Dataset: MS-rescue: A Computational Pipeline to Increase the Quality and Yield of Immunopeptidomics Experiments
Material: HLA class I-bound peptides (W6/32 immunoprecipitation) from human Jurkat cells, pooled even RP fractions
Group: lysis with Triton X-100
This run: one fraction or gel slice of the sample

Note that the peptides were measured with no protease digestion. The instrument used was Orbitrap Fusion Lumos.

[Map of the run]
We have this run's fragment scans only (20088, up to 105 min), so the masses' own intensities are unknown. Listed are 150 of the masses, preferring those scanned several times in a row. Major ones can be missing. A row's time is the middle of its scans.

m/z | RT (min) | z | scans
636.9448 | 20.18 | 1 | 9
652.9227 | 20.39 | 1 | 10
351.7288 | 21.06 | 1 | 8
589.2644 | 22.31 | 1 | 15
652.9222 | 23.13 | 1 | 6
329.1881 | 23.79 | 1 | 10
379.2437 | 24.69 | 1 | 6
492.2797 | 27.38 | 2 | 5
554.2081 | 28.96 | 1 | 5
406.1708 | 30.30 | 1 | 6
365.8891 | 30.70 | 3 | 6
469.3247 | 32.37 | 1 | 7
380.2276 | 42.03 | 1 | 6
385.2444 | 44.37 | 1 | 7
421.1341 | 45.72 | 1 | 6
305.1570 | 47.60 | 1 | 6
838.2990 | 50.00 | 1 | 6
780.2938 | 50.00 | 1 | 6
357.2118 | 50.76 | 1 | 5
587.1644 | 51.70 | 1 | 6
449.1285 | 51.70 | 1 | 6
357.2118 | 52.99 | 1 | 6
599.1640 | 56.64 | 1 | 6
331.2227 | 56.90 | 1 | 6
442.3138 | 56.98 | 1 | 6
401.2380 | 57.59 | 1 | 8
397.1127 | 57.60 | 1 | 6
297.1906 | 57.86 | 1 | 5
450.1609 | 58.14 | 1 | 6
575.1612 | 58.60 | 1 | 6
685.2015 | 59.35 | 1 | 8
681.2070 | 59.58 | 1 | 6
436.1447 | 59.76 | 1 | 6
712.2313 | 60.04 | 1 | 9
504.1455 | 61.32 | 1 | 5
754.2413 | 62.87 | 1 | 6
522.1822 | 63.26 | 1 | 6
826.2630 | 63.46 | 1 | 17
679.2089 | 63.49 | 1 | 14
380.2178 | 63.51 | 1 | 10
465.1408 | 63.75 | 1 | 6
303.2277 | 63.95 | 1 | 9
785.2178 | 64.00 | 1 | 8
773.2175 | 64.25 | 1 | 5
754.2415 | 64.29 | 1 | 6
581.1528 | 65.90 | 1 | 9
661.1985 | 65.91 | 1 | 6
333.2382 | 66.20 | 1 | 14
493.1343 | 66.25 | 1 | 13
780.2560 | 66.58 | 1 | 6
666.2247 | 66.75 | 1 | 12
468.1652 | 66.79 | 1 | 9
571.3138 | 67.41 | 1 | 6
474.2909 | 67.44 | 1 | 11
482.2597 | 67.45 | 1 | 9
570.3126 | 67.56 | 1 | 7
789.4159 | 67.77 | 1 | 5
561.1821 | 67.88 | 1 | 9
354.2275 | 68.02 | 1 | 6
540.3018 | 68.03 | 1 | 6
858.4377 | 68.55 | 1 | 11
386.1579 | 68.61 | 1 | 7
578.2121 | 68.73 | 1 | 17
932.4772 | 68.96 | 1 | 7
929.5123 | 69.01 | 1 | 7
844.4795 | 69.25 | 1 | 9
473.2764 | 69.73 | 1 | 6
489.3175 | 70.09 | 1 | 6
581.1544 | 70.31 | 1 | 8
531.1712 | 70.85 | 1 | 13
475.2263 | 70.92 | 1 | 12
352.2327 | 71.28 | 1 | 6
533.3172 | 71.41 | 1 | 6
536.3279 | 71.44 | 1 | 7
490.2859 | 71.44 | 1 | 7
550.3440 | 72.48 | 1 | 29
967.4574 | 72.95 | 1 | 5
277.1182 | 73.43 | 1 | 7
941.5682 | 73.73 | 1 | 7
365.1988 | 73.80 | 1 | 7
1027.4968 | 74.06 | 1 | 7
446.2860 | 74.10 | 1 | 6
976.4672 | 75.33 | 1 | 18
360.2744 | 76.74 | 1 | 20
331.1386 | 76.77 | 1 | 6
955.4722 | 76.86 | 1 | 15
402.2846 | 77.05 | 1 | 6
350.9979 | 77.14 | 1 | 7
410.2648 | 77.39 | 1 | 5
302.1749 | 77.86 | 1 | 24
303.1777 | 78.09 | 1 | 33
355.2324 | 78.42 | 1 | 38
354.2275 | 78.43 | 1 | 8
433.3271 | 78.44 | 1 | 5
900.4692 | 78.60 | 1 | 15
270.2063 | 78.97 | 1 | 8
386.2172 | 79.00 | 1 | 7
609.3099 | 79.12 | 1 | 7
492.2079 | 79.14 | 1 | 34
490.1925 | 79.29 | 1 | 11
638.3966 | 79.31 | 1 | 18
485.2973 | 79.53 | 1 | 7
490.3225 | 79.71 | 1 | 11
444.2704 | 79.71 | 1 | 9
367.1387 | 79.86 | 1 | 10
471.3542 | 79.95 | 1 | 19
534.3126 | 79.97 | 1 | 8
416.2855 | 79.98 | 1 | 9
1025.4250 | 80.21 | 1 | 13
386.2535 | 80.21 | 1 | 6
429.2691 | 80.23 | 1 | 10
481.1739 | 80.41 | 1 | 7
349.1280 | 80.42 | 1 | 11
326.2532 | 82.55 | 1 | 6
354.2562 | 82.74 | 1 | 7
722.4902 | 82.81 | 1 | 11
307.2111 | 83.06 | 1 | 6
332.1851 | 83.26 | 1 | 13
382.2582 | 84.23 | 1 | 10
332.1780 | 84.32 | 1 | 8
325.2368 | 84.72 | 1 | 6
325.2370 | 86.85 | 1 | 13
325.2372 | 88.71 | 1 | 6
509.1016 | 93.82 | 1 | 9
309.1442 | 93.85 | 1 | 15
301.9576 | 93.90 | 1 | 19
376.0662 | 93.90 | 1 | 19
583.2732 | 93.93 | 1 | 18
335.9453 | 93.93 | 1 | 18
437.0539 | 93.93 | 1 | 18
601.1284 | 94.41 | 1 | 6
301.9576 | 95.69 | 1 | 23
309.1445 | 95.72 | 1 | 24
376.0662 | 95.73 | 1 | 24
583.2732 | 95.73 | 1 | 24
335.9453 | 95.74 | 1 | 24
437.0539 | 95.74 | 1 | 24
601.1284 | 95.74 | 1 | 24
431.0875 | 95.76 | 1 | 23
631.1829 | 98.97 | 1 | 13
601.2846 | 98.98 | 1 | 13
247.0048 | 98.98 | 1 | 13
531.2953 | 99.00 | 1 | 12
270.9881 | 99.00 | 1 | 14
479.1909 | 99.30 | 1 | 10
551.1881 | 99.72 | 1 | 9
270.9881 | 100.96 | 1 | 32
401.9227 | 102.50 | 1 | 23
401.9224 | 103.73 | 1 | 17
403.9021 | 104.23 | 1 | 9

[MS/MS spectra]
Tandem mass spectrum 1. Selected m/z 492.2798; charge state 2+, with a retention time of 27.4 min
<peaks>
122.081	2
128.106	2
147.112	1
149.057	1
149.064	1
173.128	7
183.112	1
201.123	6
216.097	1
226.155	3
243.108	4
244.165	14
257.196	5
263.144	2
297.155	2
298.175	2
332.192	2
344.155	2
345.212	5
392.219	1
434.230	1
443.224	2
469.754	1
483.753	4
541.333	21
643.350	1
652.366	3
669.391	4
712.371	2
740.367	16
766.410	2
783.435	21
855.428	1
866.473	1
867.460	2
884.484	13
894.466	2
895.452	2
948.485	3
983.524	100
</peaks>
Top hit: VTNQPVTPK (prob. 0.99)
From: Transcription initiation factor TFIID subunit 8 (TAF8, Q7Z7C8)
Peak identities: y1 at 147.112; a2 at 173.128; b2-H2O at 183.112; b2 at 201.123; int. TN at 216.097; y2-H2O at 226.155; int. NQ at 243.108; y2 at 244.165; b3-H2O at 297.155; int. PVT at 298.175; int. TNQ at 344.155; y3 at 345.212; y7^2 at 392.219; y8-NH3^2 at 434.230; b4 at 443.224; y5 at 541.333; y6-NH3 at 652.366; y6 at 669.391; y7-NH3 at 766.410; y7 at 783.435; y8-H2O at 866.473; y8-NH3 at 867.460; y8 at 884.484

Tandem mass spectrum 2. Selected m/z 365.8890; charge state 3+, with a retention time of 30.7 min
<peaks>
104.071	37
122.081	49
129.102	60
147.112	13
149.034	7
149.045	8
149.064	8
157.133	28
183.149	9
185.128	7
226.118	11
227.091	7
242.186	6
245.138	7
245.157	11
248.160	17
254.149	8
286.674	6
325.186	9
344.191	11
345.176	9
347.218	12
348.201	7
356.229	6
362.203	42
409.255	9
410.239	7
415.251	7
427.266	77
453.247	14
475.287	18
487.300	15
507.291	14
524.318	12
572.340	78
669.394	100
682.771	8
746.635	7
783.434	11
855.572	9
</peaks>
Top hit: ALKNPPINTK (prob. 0.99)
From: Actin-related protein 2/3 complex subunit 5 (ARPC5, O15511)
Peak identities: y1-H2O at 129.102; y1 at 147.112; a2 at 157.133; b2 at 185.128; int. LK at 242.186; y2 at 248.160; b5-NH3^2 at 254.149; y5^2 at 286.674; int. PIN at 325.186; y3-H2O at 344.191; y3-NH3 at 345.176; int. LKN at 356.229; y3 at 362.203; b4-H2O at 409.255; b4-NH3 at 410.239; b4 at 427.266; y4 at 475.287; b5-NH3 at 507.291; b5 at 524.318; y5 at 572.340; y6 at 669.394; y7 at 783.434

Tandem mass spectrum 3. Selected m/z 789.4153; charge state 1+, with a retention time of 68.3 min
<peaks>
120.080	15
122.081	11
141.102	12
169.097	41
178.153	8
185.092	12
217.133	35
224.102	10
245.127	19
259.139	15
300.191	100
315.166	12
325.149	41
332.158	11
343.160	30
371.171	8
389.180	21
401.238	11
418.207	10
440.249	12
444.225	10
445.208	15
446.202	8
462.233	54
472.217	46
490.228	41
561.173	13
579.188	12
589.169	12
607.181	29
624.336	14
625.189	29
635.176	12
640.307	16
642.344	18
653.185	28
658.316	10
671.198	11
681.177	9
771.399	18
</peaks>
Top hit: FPSGTPAL (prob. 0.99)
From: Serine/threonine-protein kinase PAK 2 (PAK2, Q13177)
Peak identities: immonium F at 120.080; int. PA-CO at 141.102; int. PA at 169.097; int. PS at 185.092; a2 at 217.133; b2 at 245.127; y3 at 300.191; b3 at 332.158; int. PSGT at 343.160; b4-H2O at 371.171; b4 at 389.180; y4 at 401.238; y5-H2O at 440.249; a5 at 462.233; b5-H2O at 472.217; b5 at 490.228; y7-H2O at 624.336; b7-H2O at 640.307; y7 at 642.344; b7 at 658.316; prec-H2O at 771.399

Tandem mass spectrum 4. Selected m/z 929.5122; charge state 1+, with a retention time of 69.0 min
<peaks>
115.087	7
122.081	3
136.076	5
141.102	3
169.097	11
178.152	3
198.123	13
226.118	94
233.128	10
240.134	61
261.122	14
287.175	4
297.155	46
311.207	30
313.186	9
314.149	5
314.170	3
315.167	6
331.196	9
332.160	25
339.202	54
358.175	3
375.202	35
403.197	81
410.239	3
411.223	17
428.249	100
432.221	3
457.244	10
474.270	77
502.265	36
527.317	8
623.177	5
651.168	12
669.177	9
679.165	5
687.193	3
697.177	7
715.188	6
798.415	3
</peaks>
Top hit: YPAAVPQAL (prob. 0.99)
From: RNA-binding protein 38 (RBM38, Q9H0Z9)
Peak identities: immonium Y at 136.076; a2 at 233.128; int. PAA at 240.134; b2 at 261.122; int. PQA at 297.155; y3-H2O at 313.186; y3 at 331.196; b3 at 332.160; int. PAAV at 339.202; a4 at 375.202; b4 at 403.197; y4-H2O at 410.239; y4-NH3 at 411.223; y4 at 428.249; a5 at 474.270; b5 at 502.265; y5 at 527.317; b8 at 798.415

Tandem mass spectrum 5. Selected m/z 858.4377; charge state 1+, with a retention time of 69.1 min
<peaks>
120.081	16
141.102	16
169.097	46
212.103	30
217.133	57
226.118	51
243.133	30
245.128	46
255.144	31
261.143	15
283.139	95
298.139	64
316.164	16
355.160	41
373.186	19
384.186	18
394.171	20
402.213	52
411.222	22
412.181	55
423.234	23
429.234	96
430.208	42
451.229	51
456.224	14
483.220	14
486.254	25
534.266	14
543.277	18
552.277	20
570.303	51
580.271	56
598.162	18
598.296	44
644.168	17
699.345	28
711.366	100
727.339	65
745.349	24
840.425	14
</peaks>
Top hit: FPAGGPAEL (prob. 0.99)
From: Src-like-adapter 2 (SLA2, Q9H6Q3)
Peak identities: immonium F at 120.081; int. PA-CO at 141.102; int. PA at 169.097; int. GGP at 212.103; a2 at 217.133; int. PAG at 226.118; y2-H2O at 243.133; b2 at 245.128; y2 at 261.143; int. PAGG at 283.139; int. PAE at 298.139; b3 at 316.164; int. GPAE at 355.160; b4 at 373.186; a5 at 402.213; y4-H2O at 411.222; y4 at 429.234; b5 at 430.208; int. PAGGPA at 451.229; y5 at 486.254; y6 at 543.277; a7 at 570.303; b7 at 598.296; a8 at 699.345; y8 at 711.366; b8 at 727.339; prec-H2O at 840.425

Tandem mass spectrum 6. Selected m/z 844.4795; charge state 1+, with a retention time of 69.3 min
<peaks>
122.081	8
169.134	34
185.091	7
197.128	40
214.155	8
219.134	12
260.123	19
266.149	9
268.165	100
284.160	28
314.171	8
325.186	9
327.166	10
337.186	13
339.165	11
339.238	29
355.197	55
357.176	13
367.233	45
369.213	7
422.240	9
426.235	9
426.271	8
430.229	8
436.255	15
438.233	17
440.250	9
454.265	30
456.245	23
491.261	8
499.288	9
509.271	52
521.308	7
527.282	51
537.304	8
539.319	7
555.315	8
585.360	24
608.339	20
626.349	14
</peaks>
Top hit: TASPVAVSL (prob. 0.99)
From: Pericentriolar material 1 protein (PCM1, Q15154)
Peak identities: y2 at 219.134; b3 at 260.123; int. SPV-H2O at 266.149; int. PVA at 268.165; int. SPV at 284.160; b4-H2O at 339.165; int. ASPV at 355.197; b4 at 357.176; int. PVAV at 367.233; b5-H2O at 438.233; int. PVAVS at 454.265; b5 at 456.245; a6 at 499.288; b6-H2O at 509.271; b6 at 527.282; y6 at 585.360; b7-H2O at 608.339; b7 at 626.349

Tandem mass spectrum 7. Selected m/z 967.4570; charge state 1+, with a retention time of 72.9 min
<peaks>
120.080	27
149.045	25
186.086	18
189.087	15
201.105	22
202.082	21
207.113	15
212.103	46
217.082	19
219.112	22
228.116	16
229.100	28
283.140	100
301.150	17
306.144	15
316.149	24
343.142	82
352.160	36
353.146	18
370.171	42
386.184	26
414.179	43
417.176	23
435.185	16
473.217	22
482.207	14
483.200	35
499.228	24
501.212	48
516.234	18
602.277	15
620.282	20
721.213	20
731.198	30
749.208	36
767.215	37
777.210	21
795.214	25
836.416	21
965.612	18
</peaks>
Top hit: MPNASFSTL (prob. 0.99)
From: T cell receptor beta variable 12-3 (TRBV12-3, P01733) (or a close relative)
Peak identities: immonium F at 120.080; a2 at 201.105; b2 at 229.100; int. PNA at 283.140; int. ASF at 306.144; b3 at 343.142; int. PNAS at 370.171; a4 at 386.184; b4 at 414.179; a5 at 473.217; b5-H2O at 483.200; b5 at 501.212; y8 at 836.416

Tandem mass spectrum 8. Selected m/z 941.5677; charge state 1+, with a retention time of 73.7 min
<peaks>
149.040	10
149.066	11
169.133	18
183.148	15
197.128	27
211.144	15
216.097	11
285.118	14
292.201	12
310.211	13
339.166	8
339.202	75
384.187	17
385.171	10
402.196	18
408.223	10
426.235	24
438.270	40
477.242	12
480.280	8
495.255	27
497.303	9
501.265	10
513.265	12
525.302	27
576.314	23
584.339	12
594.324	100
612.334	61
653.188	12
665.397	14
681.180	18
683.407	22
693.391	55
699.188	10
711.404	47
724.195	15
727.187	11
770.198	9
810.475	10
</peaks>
Top hit: VPIQSSVVL (prob. 0.90); alternatively LPNTSVVIV (prob. 0.10)
From: 3-phosphoinositide-dependent protein kinase 1 (PDPK1, O15530)
Peak identities for the first candidate: a2 at 169.133; int. PI-CO at 183.148; b2 at 197.128; int. PI at 211.144; int. QS at 216.097; b3 at 310.211; int. PIQ at 339.202; int. QSSV at 402.196; int. PIQS at 426.235; b4 at 438.270; a5 at 497.303; int. PIQSS at 513.265; b5 at 525.302; a6 at 584.339; b6-H2O at 594.324; b6 at 612.334; a7 at 683.407; b7-H2O at 693.391; b7 at 711.404; b8 at 810.475

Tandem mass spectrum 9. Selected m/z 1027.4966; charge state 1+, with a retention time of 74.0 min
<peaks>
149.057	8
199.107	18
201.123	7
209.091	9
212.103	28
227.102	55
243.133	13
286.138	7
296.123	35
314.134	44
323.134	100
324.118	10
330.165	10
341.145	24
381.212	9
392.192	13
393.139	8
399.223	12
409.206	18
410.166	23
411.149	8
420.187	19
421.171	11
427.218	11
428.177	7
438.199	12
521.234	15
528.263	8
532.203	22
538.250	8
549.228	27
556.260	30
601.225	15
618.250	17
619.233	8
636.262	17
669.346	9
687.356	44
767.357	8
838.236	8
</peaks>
Top hit: EPNPESLEL (prob. 0.99)
From: Hypoxia-inducible factor 1-alpha (HIF1A, Q16665)
Peak identities: a2 at 199.107; b2 at 227.102; y2-H2O at 243.133; int. PES-H2O at 296.123; int. PES at 314.134; int. ESL at 330.165; b3 at 341.145; b4-H2O at 420.187; b4-NH3 at 421.171; int. PESL at 427.218; int. NPES at 428.177; b4 at 438.199; b5-H2O at 549.228; int. PESLE at 556.260; b6-H2O at 636.262; y6-H2O at 669.346; y6 at 687.356; b7 at 767.357

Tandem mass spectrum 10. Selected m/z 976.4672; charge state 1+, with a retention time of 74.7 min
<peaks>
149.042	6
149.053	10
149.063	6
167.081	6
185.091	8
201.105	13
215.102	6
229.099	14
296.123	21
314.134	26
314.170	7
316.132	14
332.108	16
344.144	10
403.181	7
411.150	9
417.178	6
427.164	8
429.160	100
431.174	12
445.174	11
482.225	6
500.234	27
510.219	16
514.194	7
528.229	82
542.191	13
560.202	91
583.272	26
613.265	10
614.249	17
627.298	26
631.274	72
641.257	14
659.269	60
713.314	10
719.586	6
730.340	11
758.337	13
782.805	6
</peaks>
Top hit: MPSEDVVSL (prob. 0.99)
From: Vacuolar protein sorting-associated protein 35 (VPS35, Q96QK1)
Peak identities: a2 at 201.105; b2 at 229.099; int. PSE-H2O at 296.123; int. PSE at 314.134; int. DVV at 314.170; b3 at 316.132; int. SED at 332.108; int. EDV at 344.144; a4 at 417.178; b4-H2O at 427.164; int. PSED at 429.160; int. SEDV at 431.174; b4 at 445.174; int. PSEDV at 528.229; b5-H2O at 542.191; b5 at 560.202; int. PSEDVV at 627.298; a6 at 631.274; b6-H2O at 641.257; b6 at 659.269; a7 at 730.340; b7 at 758.337

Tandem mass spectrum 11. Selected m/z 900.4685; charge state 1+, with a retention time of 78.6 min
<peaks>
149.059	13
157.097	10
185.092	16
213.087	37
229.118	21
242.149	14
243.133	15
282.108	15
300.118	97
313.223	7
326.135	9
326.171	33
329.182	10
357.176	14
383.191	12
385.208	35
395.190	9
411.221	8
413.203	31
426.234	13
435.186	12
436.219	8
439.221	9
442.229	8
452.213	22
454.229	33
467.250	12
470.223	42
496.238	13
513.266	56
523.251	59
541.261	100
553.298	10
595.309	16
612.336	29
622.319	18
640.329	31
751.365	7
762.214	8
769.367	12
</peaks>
Top hit: SPDLGAVEL (prob. 0.99)
From: Serine/threonine-protein kinase N1 (PKN1, Q16512)
Peak identities: a2 at 157.097; b2 at 185.092; int. PD at 213.087; int. DL at 229.118; int. LGA at 242.149; y2-H2O at 243.133; b3 at 300.118; int. PDL at 326.171; int. DLGA at 357.176; int. PDLG at 383.191; a4 at 385.208; b4-H2O at 395.190; b4 at 413.203; a5 at 442.229; b5-H2O at 452.213; int. PDLGA at 454.229; b5 at 470.223; a6 at 513.266; b6-H2O at 523.251; b6 at 541.261; int. PDLGAV at 553.298; a7 at 612.336; b7-H2O at 622.319; b7 at 640.329; b8-H2O at 751.365; b8 at 769.367

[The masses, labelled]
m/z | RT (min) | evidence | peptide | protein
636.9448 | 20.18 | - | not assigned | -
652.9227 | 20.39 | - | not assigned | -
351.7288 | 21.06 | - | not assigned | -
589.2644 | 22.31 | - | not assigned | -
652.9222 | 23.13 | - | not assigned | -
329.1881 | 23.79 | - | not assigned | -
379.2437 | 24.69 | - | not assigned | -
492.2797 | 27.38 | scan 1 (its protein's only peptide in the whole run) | VTNQPVTPK | TAF8 (rests on one peptide)
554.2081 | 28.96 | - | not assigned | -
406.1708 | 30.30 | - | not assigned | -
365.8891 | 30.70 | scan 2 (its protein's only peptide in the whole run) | ALKNPPINTK | ARPC5 (rests on one peptide)
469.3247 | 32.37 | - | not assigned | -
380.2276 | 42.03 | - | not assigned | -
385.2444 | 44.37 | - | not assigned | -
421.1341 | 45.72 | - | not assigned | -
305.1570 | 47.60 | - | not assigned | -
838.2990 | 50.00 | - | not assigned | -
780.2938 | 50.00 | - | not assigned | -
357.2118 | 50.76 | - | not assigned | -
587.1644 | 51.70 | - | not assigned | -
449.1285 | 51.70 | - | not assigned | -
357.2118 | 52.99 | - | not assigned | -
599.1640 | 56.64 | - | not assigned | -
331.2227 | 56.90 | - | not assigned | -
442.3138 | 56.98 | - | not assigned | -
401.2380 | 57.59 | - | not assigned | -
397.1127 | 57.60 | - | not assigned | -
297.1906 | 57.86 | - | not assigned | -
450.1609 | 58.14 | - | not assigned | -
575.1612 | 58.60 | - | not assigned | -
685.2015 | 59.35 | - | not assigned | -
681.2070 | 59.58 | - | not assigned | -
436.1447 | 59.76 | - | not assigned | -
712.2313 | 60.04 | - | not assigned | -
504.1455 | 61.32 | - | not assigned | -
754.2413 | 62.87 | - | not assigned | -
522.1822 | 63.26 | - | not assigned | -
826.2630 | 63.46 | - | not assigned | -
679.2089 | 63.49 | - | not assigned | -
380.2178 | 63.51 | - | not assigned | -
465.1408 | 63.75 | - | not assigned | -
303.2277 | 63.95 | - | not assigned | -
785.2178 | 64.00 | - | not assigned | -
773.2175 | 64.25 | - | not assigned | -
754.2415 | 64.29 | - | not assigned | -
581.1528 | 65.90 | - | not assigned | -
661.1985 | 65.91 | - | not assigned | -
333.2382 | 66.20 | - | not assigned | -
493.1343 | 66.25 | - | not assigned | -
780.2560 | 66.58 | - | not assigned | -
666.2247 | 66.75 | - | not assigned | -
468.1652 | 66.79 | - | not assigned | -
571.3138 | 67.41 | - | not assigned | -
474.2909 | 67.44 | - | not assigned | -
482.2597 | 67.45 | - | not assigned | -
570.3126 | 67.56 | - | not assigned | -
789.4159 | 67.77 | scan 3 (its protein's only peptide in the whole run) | FPSGTPAL | PAK2 (rests on one peptide)
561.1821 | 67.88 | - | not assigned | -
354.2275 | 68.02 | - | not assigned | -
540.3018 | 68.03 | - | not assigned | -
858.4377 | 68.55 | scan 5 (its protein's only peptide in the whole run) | FPAGGPAEL | SLA2 (rests on one peptide)
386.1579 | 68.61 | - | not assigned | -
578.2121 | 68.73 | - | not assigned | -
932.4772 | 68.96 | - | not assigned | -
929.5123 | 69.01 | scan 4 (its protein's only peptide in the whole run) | YPAAVPQAL | RBM38 (rests on one peptide)
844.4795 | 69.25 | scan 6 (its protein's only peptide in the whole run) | TASPVAVSL | PCM1 (rests on one peptide)
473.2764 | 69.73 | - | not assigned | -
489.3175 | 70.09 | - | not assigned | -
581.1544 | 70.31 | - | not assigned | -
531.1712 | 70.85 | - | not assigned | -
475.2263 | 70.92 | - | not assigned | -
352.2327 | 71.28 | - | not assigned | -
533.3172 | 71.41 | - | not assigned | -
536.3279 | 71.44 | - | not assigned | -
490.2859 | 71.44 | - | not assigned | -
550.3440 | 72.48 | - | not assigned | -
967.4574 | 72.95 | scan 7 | MPNASFSTL | TRBV12-3 (or a close relative)
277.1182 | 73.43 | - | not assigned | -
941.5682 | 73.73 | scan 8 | VPIQSSVVL | PDPK1
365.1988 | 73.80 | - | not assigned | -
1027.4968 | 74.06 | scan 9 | EPNPESLEL | HIF1A
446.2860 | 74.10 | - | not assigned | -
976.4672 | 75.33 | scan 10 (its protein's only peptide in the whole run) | MPSEDVVSL | VPS35 (rests on one peptide)
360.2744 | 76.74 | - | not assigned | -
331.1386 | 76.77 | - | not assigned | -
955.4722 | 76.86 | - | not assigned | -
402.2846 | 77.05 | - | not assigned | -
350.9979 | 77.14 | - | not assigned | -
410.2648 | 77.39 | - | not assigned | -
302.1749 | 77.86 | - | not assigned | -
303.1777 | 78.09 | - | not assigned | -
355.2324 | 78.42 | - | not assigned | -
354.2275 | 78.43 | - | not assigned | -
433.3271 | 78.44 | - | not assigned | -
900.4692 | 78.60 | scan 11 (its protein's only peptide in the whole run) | SPDLGAVEL | PKN1 (rests on one peptide)
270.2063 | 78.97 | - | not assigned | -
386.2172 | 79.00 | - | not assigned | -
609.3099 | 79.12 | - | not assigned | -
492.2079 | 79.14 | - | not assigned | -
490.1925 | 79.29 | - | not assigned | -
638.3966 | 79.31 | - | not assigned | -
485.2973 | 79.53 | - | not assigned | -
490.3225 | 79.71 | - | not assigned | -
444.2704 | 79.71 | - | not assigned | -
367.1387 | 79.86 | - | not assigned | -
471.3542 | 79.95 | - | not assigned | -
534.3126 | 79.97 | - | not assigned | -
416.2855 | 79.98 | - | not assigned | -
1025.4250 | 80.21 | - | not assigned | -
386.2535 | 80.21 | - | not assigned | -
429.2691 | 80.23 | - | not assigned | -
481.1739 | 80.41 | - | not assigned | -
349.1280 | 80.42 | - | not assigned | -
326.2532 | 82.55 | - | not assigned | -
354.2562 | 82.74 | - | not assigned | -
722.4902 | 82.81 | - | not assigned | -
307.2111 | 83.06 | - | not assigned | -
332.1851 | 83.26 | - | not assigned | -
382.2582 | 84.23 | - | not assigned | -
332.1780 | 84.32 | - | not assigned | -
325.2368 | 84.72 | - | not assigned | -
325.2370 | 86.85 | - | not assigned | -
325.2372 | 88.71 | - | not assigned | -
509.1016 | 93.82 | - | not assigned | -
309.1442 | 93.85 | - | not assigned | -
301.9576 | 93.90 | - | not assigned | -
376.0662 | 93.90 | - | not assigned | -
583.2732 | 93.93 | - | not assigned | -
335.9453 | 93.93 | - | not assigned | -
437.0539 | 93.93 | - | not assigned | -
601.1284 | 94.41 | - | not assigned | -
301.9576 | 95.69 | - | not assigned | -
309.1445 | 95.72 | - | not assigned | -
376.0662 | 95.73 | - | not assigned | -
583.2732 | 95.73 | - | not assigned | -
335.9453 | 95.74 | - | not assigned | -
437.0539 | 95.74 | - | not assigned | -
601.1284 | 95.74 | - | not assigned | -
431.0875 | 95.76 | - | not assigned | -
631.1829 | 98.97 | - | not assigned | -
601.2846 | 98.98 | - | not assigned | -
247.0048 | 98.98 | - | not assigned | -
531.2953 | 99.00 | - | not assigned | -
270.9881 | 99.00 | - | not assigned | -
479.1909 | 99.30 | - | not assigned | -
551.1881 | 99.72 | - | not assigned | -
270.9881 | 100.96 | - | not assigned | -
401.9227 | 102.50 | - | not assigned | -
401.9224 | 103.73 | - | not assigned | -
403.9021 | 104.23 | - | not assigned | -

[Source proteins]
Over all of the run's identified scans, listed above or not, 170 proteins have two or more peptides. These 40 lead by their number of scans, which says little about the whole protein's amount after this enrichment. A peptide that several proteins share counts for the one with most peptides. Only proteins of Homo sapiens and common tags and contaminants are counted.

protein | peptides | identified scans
Actin, cytoplasmic 2 (ACTG1, P63261) (or a close relative) | 7 | 14
Protein C-ets-1 (ETS1, P14921) | 2 | 11
Fatty acid synthase (FASN, P49327) | 6 | 10
Protein S100-A9 (S100A9, P06702) | 9 | 9
Heterogeneous nuclear ribonucleoprotein K (HNRNPK, P61978) | 3 | 9
Protein S100-A7A (S100A7A, Q86SG5) (or a close relative) | 2 | 9
MICOS complex subunit MIC27 (APOOL, Q6UXV4) | 2 | 9
T-complex protein 1 subunit gamma (CCT3, P49368) | 2 | 8
Hypoxia-inducible factor 1-alpha (HIF1A, Q16665) | 2 | 8
Ubiquitin-ribosomal protein eL40 fusion protein (UBA52, P62987) (or a close relative) | 2 | 8
DNA-directed RNA polymerase II subunit RPB1 (POLR2A, P24928) | 2 | 8
3-phosphoinositide-dependent protein kinase 1 (PDPK1, O15530) | 2 | 8
Filaggrin (FLG, P20930), a common contaminant | 5 | 7
Ankyrin repeat domain-containing protein 17 (ANKRD17, O75179) | 4 | 7
Microtubule-associated protein 4 (MAP4, P27816) | 3 | 7
Protein ECT2 (ECT2, Q9H8V3) | 3 | 6
SWI/SNF-related matrix-associated actin-dependent regulator of chromatin subfamily A member 5 (SMARCA5, O60264) | 3 | 6
MICOS complex subunit MIC60 (IMMT, Q16891) | 2 | 6
Moesin (MSN, P26038) | 2 | 6
DNA-binding protein SATB1 (SATB1, Q01826) | 2 | 6
T-complex protein 1 subunit theta (CCT8, P50990) | 2 | 6
Cytoskeleton-associated protein 5 (CKAP5, Q14008) | 5 | 5
Albumin (ALB, P02768) | 4 | 5
Nuclear pore complex protein Nup160 (NUP160, Q12769) | 4 | 5
Nucleolar and coiled-body phosphoprotein 1 (NOLC1, Q14978) | 4 | 5
Phosphofurin acidic cluster sorting protein 1 (PACS1, Q6VY07) | 3 | 5
Tubulin beta chain (TUBB, P07437) | 3 | 5
Ataxin-2-like protein (ATXN2L, Q8WWM7) | 2 | 5
CD99 antigen (CD99, P14209) | 2 | 5
BOS complex subunit NOMO1 (NOMO1, Q15155) (or a close relative) | 2 | 5
Transcription initiation factor TFIID subunit 9 (TAF9, Q16594) | 2 | 5
FERM domain-containing protein 8 (FRMD8, Q9BZ67) | 2 | 5
Ribonucleoside-diphosphate reductase large subunit (RRM1, P23921) | 2 | 5
Heterogeneous nuclear ribonucleoproteins A2/B1 (HNRNPA2B1, P22626) | 2 | 5
T cell receptor beta variable 12-3 (TRBV12-3, P01733) | 2 | 5
U5 small nuclear ribonucleoprotein 200 kDa helicase (SNRNP200, O75643) | 2 | 5
Gamma-adducin (ADD3, Q9UEY8) | 2 | 5
Myocardin-related transcription factor B (MRTFB, Q9ULH7) | 2 | 5
Keratin, type I cytoskeletal 10 (KRT10, P13645), a common contaminant | 4 | 4
Nucleolar and spindle-associated protein 1 (NUSAP1, Q9BXS6) | 4 | 4